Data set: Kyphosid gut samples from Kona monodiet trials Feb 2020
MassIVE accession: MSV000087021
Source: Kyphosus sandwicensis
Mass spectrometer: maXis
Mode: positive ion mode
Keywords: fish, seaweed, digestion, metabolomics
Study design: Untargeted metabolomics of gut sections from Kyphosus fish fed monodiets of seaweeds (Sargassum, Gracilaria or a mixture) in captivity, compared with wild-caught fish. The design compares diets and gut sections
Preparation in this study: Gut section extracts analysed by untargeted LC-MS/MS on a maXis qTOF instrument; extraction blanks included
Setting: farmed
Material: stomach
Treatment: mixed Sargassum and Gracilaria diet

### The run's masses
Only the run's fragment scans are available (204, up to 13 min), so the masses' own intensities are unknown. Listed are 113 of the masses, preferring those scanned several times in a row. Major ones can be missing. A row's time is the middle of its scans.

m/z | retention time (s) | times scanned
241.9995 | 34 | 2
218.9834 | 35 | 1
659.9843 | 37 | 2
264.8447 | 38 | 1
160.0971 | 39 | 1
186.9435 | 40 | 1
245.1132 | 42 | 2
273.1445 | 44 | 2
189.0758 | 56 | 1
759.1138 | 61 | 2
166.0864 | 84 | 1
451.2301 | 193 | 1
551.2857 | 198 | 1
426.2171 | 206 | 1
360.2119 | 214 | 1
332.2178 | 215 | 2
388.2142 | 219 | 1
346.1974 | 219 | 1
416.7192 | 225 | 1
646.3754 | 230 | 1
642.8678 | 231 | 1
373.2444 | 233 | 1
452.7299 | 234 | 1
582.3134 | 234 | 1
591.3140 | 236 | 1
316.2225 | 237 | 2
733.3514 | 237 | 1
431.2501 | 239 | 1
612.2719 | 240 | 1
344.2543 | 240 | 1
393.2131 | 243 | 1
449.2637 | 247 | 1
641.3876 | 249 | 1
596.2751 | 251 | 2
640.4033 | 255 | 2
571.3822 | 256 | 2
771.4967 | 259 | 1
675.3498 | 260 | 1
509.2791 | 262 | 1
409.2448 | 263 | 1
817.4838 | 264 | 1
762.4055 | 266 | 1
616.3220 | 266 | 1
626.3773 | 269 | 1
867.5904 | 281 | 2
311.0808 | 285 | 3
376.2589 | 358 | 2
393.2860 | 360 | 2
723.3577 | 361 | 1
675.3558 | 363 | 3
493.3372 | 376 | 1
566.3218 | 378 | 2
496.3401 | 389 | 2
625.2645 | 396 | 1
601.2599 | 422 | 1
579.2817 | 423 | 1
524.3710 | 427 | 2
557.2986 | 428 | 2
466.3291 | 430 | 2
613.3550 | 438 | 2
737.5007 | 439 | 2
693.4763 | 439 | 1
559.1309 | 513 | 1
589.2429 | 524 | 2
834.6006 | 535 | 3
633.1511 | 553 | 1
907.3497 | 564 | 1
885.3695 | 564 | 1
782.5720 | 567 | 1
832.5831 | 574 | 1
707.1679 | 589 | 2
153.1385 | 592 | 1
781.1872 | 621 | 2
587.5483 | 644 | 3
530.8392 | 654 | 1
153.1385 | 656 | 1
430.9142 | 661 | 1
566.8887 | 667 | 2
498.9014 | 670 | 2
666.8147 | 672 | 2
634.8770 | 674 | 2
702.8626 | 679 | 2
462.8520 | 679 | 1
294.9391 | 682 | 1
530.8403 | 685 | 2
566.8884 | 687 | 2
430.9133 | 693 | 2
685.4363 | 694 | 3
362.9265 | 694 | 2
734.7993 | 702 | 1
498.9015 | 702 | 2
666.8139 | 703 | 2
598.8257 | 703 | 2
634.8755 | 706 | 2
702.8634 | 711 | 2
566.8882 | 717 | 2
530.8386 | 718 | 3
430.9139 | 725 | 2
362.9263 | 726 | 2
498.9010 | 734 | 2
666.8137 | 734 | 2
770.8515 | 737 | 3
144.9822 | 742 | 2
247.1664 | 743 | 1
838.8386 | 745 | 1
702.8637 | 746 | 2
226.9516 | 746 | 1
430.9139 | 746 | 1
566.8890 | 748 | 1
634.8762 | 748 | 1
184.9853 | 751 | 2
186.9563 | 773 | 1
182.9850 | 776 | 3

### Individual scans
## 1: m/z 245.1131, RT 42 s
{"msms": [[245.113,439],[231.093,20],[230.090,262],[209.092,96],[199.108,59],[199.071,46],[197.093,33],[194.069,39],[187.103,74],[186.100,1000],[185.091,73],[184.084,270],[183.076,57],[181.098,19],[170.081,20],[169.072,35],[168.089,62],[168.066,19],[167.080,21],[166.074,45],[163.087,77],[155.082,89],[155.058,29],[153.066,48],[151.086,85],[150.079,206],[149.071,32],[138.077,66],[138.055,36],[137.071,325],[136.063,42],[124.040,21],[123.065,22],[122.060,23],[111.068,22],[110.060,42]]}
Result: [M+H]+ of C10H16N2O5, probably Palythine, COC1=C(NCC(=O)O)CC(O)(CO)CC1=N. (p = 0.81). Likely class: Carboxylic acids and derivatives.
Ranked candidates for C10H16N2O5 [M+H]+:
  Palythine, COC1=C(NCC(=O)O)CC(O)(CO)CC1=N: 0.81
  none of these: 0.19
Peak formulas, by exact mass:
  110.060 C6H8NO+
  137.071 C7H9N2O+
  150.079 C8H10N2O+•
  153.066 C7H9N2O2+
  155.082 C7H11N2O2+
  163.087 C9H11N2O+
  183.076 C8H11N2O3+
  184.084 C8H12N2O3+•
  199.071 C8H11N2O4+
  199.108 C9H15N2O3+
  209.092 C10H13N2O3+
  230.090 C9H14N2O5+•
  245.113 precursor

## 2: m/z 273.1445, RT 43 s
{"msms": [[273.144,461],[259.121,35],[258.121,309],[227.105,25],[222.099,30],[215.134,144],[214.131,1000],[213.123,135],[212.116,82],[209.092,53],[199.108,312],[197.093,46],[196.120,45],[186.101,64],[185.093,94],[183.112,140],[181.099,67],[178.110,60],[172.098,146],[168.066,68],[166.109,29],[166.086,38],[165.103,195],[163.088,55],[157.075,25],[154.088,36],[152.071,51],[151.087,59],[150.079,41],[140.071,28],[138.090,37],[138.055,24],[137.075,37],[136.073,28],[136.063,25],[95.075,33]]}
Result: [M+H]+ of C12H20N2O5; best candidate, uncertain: CCNC1=C(OC)C(=NCC(=O)O)CC(O)(CO)C1. (p = 0.55). Likely class: Carboxylic acids and derivatives.
Ranked candidates for C12H20N2O5 [M+H]+:
  CCNC1=C(OC)C(=NCC(=O)O)CC(O)(CO)C1: 0.55
  none of these: 0.45
Peak formulas, by exact mass:
  151.087 C8H11N2O+
  152.071 C8H10NO2+
  165.103 C9H13N2O+
  168.066 C8H10NO3+
  172.098 C8H14NO3+
  197.093 C9H13N2O3+
  199.108 C9H15N2O3+
  209.092 C10H13N2O3+
  213.123 C10H17N2O3+
  258.121 C11H18N2O5+•
  273.144 precursor

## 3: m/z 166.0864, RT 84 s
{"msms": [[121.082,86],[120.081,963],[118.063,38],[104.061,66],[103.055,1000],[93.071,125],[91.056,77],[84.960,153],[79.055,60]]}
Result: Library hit: Phenylalanine; C9H11NO2; [M+H]+; c1cccc(CC(N)C(=O)O)c1. Belongs to Organic acids and derivatives > Carboxylic acids and derivatives.
Peak formulas, by exact mass:
  93.071 C7H9+
  103.055 C8H7+
  120.081 C8H10N+ phenylalanine immonium

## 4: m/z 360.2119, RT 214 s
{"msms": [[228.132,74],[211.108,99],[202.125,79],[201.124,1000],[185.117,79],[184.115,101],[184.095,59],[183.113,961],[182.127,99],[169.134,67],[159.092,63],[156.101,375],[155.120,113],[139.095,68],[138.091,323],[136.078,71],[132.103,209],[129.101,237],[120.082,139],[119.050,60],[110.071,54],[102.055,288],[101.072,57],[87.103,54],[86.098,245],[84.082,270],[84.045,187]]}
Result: Tentatively Glu-Val-Leu, CC(C)CC(NC(=O)C(NC(=O)C(N)CCC(=O)O)C(C)C)C(=O)O or a related isomer (C16H29N3O6, [M+H]+). (p = 0.51).
Ranked candidates for C16H29N3O6 [M+H]+:
  Glu-Val-Leu, CC(C)CC(NC(=O)C(NC(=O)C(N)CCC(=O)O)C(C)C)C(=O)O: 0.32
  Glu-Val-Ile, CCC(C)C(NC(=O)C(NC(=O)C(N)CCC(=O)O)C(C)C)C(=O)O: 0.11
  none of these: 0.57
Peak formulas, by exact mass:
  84.045 C4H6NO+
  101.072 C4H9N2O+
  102.055 C4H8NO2+
  110.071 C5H8N3+
  119.050 C8H7O+
  129.101 C6H13N2O+
  132.103 C6H14NO2+
  138.091 C8H12NO+
  156.101 C8H14NO2+
  159.092 C10H11N2+
  169.134 C9H17N2O+
  183.113 C9H15N2O2+
  201.124 C9H17N2O3+
  211.108 C10H15N2O3+

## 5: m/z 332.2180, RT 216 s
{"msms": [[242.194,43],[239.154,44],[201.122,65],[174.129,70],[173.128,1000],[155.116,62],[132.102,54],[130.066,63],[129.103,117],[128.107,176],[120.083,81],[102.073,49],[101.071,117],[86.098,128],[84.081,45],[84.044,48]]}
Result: Ion C15H30N3O5+, likely [M+H]+ of C15H29N3O5; structure open. (p = 0.96).
Peak formulas, by exact mass:
  84.044 C4H6NO+
  84.081 C5H10N+
  101.071 C4H9N2O+
  128.107 C7H14NO+
  129.103 C6H13N2O+
  130.066 C9H8N+
  132.102 C6H14NO2+
  173.128 C8H17N2O2+
  201.122 C9H17N2O3+

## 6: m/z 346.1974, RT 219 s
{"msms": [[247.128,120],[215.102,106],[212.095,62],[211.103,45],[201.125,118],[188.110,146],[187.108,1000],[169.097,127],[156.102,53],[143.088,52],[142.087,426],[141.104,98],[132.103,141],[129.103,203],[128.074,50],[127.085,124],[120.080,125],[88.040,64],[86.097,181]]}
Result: Tentatively Leu-Asp-Val, CC(C)CC(N)C(=O)NC(CC(=O)O)C(=O)NC(C(=O)O)C(C)C or a related isomer (C15H27N3O6, [M+H]+). (p = 0.51).
Peak formulas, by exact mass:
  86.097 C5H12N+
  88.040 C3H6NO2+
  120.080 C8H10N+
  129.103 C6H13N2O+
  156.102 C8H14NO2+
  169.097 C8H13N2O2+
  187.108 C8H15N2O3+
  201.125 C12H15N3+•
  215.102 C9H15N2O4+
  247.128 C10H19N2O5+

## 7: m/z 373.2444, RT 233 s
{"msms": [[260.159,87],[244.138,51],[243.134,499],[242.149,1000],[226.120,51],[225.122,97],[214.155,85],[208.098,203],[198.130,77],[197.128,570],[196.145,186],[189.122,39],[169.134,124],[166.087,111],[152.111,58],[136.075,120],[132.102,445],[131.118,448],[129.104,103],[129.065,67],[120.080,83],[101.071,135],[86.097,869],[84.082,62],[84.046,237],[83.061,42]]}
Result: Tentatively Gln-Leu-Ile, CCC(C)C(NC(=O)C(CC(C)C)NC(=O)C(N)CCC(N)=O)C(=O)O or a related isomer (C17H32N4O5, [M+H]+). (p = 0.51).
Peak formulas, by exact mass:
  83.061 C4H7N2+
  86.097 C5H12N+
  101.071 C4H9N2O+
  120.080 C8H10N+
  129.065 C5H9N2O2+
  131.118 C6H15N2O+
  132.102 C6H14NO2+
  136.075 C8H10NO+
  169.134 C9H17N2O+
  196.145 C10H18N3O+
  197.128 C10H17N2O2+
  214.155 C10H20N3O2+
  242.149 C11H20N3O3+
  243.134 C11H19N2O4+
  260.159 C11H22N3O4+

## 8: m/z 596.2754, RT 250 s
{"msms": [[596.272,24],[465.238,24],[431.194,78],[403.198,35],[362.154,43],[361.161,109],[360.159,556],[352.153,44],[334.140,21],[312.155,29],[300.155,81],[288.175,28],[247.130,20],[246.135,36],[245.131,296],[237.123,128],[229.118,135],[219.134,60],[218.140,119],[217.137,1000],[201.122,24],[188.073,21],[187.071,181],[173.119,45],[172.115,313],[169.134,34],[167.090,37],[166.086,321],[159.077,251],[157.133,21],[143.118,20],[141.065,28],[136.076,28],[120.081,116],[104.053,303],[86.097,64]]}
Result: Ion C27H42N5O8S+, likely [M+H]+ of C27H41N5O8S; structure open. (p = 0.98). Likely class: Carboxylic acids and derivatives.
Ranked candidates for C27H41N5O8S [M+H]+:
  CSCCC(N)C(=O)NC(CC(C)C)C(=O)NC(CC(=O)O)C(=O)NC(C)C(=O)NC(Cc1ccccc1)C(=O)O (in silico): 0.19
  none of these: 0.81
Peak formulas, by exact mass:
  86.097 C5H12N+
  104.053 C4H10NS+
  120.081 C8H10N+
  159.077 C6H11N2O3+
  166.086 C9H12NO2+
  172.115 C9H18NS+
  187.071 C7H11N2O4+
  217.137 C10H21N2OS+
  219.134 C9H19N2O4+
  229.118 C10H17N2O4+
  237.123 C12H17N2O3+
  360.159 C15H26N3O5S+
  596.272 precursor

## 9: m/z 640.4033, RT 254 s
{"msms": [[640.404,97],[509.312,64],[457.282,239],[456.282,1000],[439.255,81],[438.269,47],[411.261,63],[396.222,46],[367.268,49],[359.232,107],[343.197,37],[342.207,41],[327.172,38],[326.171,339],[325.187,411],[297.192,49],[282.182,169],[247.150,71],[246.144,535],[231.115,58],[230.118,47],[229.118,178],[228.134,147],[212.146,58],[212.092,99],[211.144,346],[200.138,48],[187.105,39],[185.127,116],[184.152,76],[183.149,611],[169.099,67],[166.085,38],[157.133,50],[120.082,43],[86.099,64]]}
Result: Ion C30H54N7O8+, likely [M+H]+ of C30H53N7O8; structure open. (p = 0.97). Likely class: Polypeptides.
Peak formulas, by exact mass:
  120.082 C8H10N+
  183.149 C10H19N2O+
  200.138 C9H18N3O2+
  211.144 C11H19N2O2+
  228.134 C10H18N3O3+
  230.118 C14H16NO2+
  246.144 C10H20N3O4+
  282.182 C14H24N3O3+
  342.207 C21H28NO3+
  359.232 C21H31N2O3+
  411.261 C20H35N4O5+
  439.255 C21H35N4O6+
  456.282 C21H38N5O6+
  640.404 precursor

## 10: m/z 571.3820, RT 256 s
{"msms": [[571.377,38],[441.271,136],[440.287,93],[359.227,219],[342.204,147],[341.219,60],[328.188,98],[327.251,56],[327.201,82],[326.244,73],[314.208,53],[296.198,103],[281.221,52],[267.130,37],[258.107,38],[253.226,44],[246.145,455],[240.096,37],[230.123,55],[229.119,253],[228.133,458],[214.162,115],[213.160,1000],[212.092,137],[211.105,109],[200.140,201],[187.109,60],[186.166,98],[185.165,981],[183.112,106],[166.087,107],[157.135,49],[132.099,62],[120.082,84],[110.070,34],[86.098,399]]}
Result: Ion C27H51N6O7+, likely [M+H]+ of C27H50N6O7; structure open. (p = 0.98). Likely class: Carboxylic acids and derivatives.
Peak formulas, by exact mass:
  166.087 C9H12NO2+
  183.112 C9H15N2O2+
  185.165 C10H21N2O+
  187.109 C8H15N2O3+
  200.140 C9H18N3O2+
  213.160 C11H21N2O2+
  246.145 C10H20N3O4+
  281.221 C16H29N2O2+
  314.208 C15H28N3O4+
  326.244 C17H32N3O3+
  327.251 C15H31N6O2+
  328.188 C15H26N3O5+
  341.219 C16H29N4O4+
  359.227 C16H31N4O5+
  440.287 C21H38N5O5+
  441.271 C21H37N4O6+
  571.377 precursor

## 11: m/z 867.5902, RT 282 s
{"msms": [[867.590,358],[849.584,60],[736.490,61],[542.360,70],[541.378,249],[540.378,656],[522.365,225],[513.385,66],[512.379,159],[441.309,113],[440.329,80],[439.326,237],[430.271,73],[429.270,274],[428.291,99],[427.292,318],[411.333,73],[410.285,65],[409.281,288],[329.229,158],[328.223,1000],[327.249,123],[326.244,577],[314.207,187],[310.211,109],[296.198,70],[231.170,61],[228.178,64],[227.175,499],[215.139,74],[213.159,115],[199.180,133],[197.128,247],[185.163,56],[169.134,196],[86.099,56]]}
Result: Ion C43H79N8O10+, likely [M+H]+ of C43H78N8O10; structure open. (p = 0.78).
Peak formulas, by exact mass:
  169.134 C9H17N2O+
  197.128 C10H17N2O2+
  199.180 C11H23N2O+
  213.159 C11H21N2O2+
  215.139 C10H19N2O3+
  227.175 C12H23N2O2+
  231.170 C11H23N2O3+
  296.198 C15H26N3O3+
  314.207 C15H28N3O4+
  326.244 C17H32N3O3+
  411.333 C22H43N4O3+
  428.291 C25H38N3O3+
  542.360 C31H48N3O5+
  849.584 C43H77N8O9+
  867.590 precursor

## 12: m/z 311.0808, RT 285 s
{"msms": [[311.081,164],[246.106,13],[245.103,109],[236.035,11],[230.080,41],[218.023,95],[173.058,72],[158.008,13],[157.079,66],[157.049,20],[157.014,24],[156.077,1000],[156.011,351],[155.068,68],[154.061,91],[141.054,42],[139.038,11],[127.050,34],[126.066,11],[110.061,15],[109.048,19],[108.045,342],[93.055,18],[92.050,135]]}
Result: [M+H]+ of C12H14N4O4S, probably Sulfadimethoxine, COc1cc(NS(=O)(=O)c2ccc(N)cc2)nc(OC)n1. (p = 0.79). Likely class: Benzene and substituted derivatives.
Ranked candidates for C12H14N4O4S [M+H]+:
  Sulfadimethoxine, COc1cc(NS(=O)(=O)c2ccc(N)cc2)nc(OC)n1: 0.79
  sulphamoprine, COc1cc(OC)nc(NS(=O)(=O)c2ccc(N)cc2)n1: 0.09
  Sulfadoxine, COc1ncnc(NS(=O)(=O)c2ccc(N)cc2)c1OC: 0.05
  none of these: 0.07
Peak formulas, by exact mass:
  92.050 C6H6N+
  108.045 C6H6NO+
  141.054 C7H9O3+
  154.061 C6H8N3O2+
  156.011 C6H6NO2S+
  156.077 C6H10N3O2+
  218.023 C6H8N3O4S+
  245.103 C12H13N4O2+
  311.081 precursor

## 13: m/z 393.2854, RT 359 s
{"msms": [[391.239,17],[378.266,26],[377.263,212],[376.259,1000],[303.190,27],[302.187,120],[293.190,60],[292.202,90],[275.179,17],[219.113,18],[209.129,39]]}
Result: [M+NH4]+ of C21H33N3O3; best candidate, uncertain: CC(C)(C)C(=O)Nc1cc(NC(=O)C(C)(C)C)cc(NC(=O)C(C)(C)C)c1. (p = 0.67). Likely class: Benzene and substituted derivatives.
Ranked candidates for C21H33N3O3 [M+NH4]+:
  CC(C)(C)C(=O)Nc1cc(NC(=O)C(C)(C)C)cc(NC(=O)C(C)(C)C)c1: 0.67
  N-[3,5-bis(2-methylbutanoylamino)phenyl]-2-methylbutanamide, CCC(C)C(=O)Nc1cc(NC(=O)C(C)CC)cc(NC(=O)C(C)CC)c1: 0.05
  none of these: 0.28
Peak formulas, by exact mass:
  292.202 C16H26N3O2+
  302.187 C19H26O3+•
  376.259 C21H34N3O3+

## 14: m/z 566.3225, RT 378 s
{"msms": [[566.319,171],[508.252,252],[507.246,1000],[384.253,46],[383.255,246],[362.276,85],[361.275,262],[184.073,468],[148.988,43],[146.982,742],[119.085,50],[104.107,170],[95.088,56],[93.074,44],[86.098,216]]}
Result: Ion C28H50NNaO7P+, likely [M+Na]+ of C28H50NO7P; structure open. (p = 0.94). Likely class: Glycerophospholipids.
Peak formulas, by exact mass:
  104.107 C5H14NO+
  119.085 C9H11+
  146.982 C2H5NaO4P+
  361.275 C23H37O3+
  507.246 C25H41NaO7P+
  566.319 precursor

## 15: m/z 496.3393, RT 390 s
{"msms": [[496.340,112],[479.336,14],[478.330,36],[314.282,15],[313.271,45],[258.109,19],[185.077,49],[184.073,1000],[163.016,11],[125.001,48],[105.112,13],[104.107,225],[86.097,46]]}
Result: LPC 16:0, C24H50NO7P, [M+H]+; lysophosphatidylcholine by its class-specific fragments.
Peak formulas, by exact mass:
  86.097 C5H12N+
  104.107 C5H14NO+
  125.001 C2H6O4P+
  184.073 C5H15NO4P+
  496.340 precursor

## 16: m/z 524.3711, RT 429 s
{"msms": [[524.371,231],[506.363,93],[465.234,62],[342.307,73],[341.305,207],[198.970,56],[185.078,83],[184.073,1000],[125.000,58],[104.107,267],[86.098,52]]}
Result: [M+H]+ of LPC 18:0, C26H54NO7P (rule-based lipid annotation).
Peak formulas, by exact mass:
  104.107 C5H14NO+
  125.000 C2H6O4P+
  184.073 C5H15NO4P+
  341.305 C21H41O3+
  506.363 C26H53NO6P+
  524.371 precursor

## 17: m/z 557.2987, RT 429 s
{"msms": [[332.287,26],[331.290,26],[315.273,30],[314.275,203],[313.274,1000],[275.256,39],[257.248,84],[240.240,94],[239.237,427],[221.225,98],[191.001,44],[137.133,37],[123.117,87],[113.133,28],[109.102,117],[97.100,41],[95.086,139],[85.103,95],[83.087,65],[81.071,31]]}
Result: A weak lead: SQMG 16:0, C25H48O11S, [M+H]+. (p = 0.66).
Peak formulas, by exact mass:
  95.086 C7H11+
  97.100 C7H13+
  109.102 C8H13+
  123.117 C9H15+
  191.001 C6H7O5S+
  221.225 C16H29+
  239.237 C16H31O+
  257.248 C16H33O2+
  313.274 C19H37O3+

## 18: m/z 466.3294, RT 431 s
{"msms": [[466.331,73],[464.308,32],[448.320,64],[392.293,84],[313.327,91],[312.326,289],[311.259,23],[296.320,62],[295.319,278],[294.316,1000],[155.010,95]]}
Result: Ion C23H49NO6P+, likely [M+H]+ of C23H48NO6P; structure open. (p = 0.98). Likely class: Glycerophospholipids.
Ranked candidates for C23H48NO6P [M+H]+:
  CCCCCCCCC=CCCCCCCCCNCCOP(=O)(O)OCC(O)CO (in silico): 0.09
  none of these: 0.91
Peak formulas, by exact mass:
  155.010 C3H8O5P+
  294.316 C20H40N+
  312.326 C20H42NO+
  392.293 C20H43NO4P+
  448.320 C23H47NO5P+
  466.331 precursor

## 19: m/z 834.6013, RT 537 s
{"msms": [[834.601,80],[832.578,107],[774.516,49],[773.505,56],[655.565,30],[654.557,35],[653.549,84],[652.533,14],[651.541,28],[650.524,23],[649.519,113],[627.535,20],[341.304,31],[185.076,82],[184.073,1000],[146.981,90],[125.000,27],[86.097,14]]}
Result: Lipid PC 40:6 (C48H84NO8P, [M+H]+); chains and positions are not fixed. (p = 0.94).
Peak formulas, by exact mass:
  184.073 C5H15NO4P+
  834.601 precursor

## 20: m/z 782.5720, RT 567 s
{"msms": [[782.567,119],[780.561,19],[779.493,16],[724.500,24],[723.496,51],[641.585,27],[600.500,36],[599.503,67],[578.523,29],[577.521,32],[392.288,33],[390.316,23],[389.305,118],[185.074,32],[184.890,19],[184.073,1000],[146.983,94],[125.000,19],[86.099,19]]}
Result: Tentative: PC 34:1 (C42H82NO8P, [M+Na]+). Compound class: phosphatidylcholine.
Peak formulas, by exact mass:
  146.983 C2H5NaO4P+

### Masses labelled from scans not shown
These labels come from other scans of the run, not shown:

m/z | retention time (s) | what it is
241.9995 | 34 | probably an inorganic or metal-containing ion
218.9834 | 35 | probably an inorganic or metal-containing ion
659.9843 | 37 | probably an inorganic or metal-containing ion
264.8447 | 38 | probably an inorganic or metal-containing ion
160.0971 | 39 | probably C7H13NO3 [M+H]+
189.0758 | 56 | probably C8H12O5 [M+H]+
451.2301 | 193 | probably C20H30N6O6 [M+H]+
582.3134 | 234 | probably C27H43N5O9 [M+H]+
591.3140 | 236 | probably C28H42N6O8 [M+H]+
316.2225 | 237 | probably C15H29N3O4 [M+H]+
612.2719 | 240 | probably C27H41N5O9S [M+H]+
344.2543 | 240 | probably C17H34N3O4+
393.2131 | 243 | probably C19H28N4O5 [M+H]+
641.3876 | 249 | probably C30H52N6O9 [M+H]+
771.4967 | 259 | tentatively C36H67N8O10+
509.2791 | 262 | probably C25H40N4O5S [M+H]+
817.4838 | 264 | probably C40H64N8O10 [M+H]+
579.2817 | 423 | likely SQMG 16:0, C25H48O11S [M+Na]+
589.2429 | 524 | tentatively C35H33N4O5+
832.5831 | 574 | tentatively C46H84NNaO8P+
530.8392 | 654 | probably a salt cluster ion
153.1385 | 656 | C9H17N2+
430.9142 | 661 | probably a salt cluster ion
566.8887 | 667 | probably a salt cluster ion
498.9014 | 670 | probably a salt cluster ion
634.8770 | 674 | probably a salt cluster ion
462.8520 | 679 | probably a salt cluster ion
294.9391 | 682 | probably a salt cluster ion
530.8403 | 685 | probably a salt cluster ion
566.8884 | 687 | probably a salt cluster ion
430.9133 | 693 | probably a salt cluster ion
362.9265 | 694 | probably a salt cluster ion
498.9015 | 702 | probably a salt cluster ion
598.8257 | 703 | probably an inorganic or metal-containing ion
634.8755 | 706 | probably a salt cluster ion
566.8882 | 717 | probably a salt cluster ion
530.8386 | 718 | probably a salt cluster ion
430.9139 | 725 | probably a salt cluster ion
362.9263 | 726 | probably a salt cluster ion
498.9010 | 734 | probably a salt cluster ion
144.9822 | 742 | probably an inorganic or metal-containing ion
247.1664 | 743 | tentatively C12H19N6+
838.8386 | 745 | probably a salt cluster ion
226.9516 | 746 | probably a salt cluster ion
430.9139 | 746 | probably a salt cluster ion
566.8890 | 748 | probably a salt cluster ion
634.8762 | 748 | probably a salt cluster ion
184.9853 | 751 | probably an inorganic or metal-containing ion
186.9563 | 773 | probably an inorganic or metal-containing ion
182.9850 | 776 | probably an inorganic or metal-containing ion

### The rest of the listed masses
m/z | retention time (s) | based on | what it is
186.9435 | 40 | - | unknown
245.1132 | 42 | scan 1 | likely Palythine, C10H16N2O5 [M+H]+
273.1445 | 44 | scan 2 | tentatively CCNC1=C(OC)C(=NCC(=O)O)CC(O)(CO)C1, C12H20N2O5 [M+H]+
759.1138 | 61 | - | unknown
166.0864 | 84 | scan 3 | putatively Phenylalanine, C9H11NO2 [M+H]+
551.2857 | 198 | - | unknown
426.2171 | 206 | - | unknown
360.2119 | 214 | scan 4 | tentatively Glu-Val-Leu or an isomer, C16H29N3O6 [M+H]+
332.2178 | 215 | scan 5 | probably C15H29N3O5 [M+H]+
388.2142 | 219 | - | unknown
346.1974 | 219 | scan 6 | tentatively Leu-Asp-Val or an isomer, C15H27N3O6 [M+H]+
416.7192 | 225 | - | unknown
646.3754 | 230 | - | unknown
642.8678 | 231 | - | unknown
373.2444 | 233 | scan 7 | tentatively Gln-Leu-Ile or an isomer, C17H32N4O5 [M+H]+
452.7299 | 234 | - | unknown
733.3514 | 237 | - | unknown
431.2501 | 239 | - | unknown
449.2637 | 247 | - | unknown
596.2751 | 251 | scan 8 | probably C27H41N5O8S [M+H]+
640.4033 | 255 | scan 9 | probably C30H53N7O8 [M+H]+
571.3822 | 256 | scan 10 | probably C27H50N6O7 [M+H]+
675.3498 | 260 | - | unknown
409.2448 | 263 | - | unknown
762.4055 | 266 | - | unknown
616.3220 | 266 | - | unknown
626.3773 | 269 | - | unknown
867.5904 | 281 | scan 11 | probably C43H78N8O10 [M+H]+
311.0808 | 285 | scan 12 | likely Sulfadimethoxine, C12H14N4O4S [M+H]+, often an added standard
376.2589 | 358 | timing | probably [M+H]+ of the molecule that gives 393.2860 (C21H33N3O3), usually a lab contaminant
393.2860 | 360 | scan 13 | tentatively CC(C)(C)C(=O)Nc1cc(NC(=O)C(C)(C)C)cc(NC(=O)C(C)(C)C)c1, C21H33N3O3 [M+NH4]+, usually a lab contaminant
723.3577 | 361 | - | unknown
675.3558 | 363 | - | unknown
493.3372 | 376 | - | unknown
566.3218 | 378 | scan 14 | probably C28H50NO7P [M+Na]+
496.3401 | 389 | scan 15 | LPC 16:0, C24H50NO7P [M+H]+
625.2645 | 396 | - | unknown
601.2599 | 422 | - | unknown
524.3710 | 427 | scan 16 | LPC 18:0, C26H54NO7P [M+H]+
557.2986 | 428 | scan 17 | tentatively SQMG 16:0, C25H48O11S [M+H]+
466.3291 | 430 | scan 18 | probably C23H48NO6P [M+H]+
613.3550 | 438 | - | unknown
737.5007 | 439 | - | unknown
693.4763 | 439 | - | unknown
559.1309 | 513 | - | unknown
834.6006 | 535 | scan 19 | PC 40:6, C48H84NO8P [M+H]+
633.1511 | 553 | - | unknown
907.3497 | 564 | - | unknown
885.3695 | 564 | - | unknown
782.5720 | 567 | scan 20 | tentatively PC 34:1 or an isomer, C42H82NO8P [M+Na]+
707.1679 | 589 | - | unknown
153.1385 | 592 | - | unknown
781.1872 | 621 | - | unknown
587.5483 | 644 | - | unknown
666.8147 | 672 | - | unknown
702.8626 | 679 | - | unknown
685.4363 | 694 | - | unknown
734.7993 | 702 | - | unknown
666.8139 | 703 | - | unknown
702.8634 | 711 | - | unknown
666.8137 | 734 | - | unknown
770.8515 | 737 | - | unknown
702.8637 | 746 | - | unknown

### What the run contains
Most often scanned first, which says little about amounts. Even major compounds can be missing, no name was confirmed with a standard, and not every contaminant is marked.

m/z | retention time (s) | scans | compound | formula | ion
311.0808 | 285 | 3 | likely Sulfadimethoxine, often an added standard | C12H14N4O4S | [M+H]+
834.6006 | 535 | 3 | PC 40:6 | C48H84NO8P | [M+H]+
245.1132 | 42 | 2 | likely Palythine | C10H16N2O5 | [M+H]+
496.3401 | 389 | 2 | LPC 16:0 | C24H50NO7P | [M+H]+
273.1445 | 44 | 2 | tentatively CCNC1=C(OC)C(=NCC(=O)O)CC(O)(CO)C1 | C12H20N2O5 | [M+H]+
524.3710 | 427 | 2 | LPC 18:0 | C26H54NO7P | [M+H]+
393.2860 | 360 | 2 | tentatively CC(C)(C)C(=O)Nc1cc(NC(=O)C(C)(C)C)cc(NC(=O)C(C)(C)C)c1, usually a lab contaminant | C21H33N3O3 | [M+NH4]+
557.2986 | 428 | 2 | tentatively SQMG 16:0 | C25H48O11S | [M+H]+
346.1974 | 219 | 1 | tentatively Leu-Asp-Val or an isomer | C15H27N3O6 | [M+H]+
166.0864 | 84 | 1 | putatively Phenylalanine | C9H11NO2 | [M+H]+
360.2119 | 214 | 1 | tentatively Glu-Val-Leu or an isomer | C16H29N3O6 | [M+H]+
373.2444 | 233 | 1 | tentatively Gln-Leu-Ile or an isomer | C17H32N4O5 | [M+H]+
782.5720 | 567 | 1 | tentatively PC 34:1 or an isomer | C42H82NO8P | [M+Na]+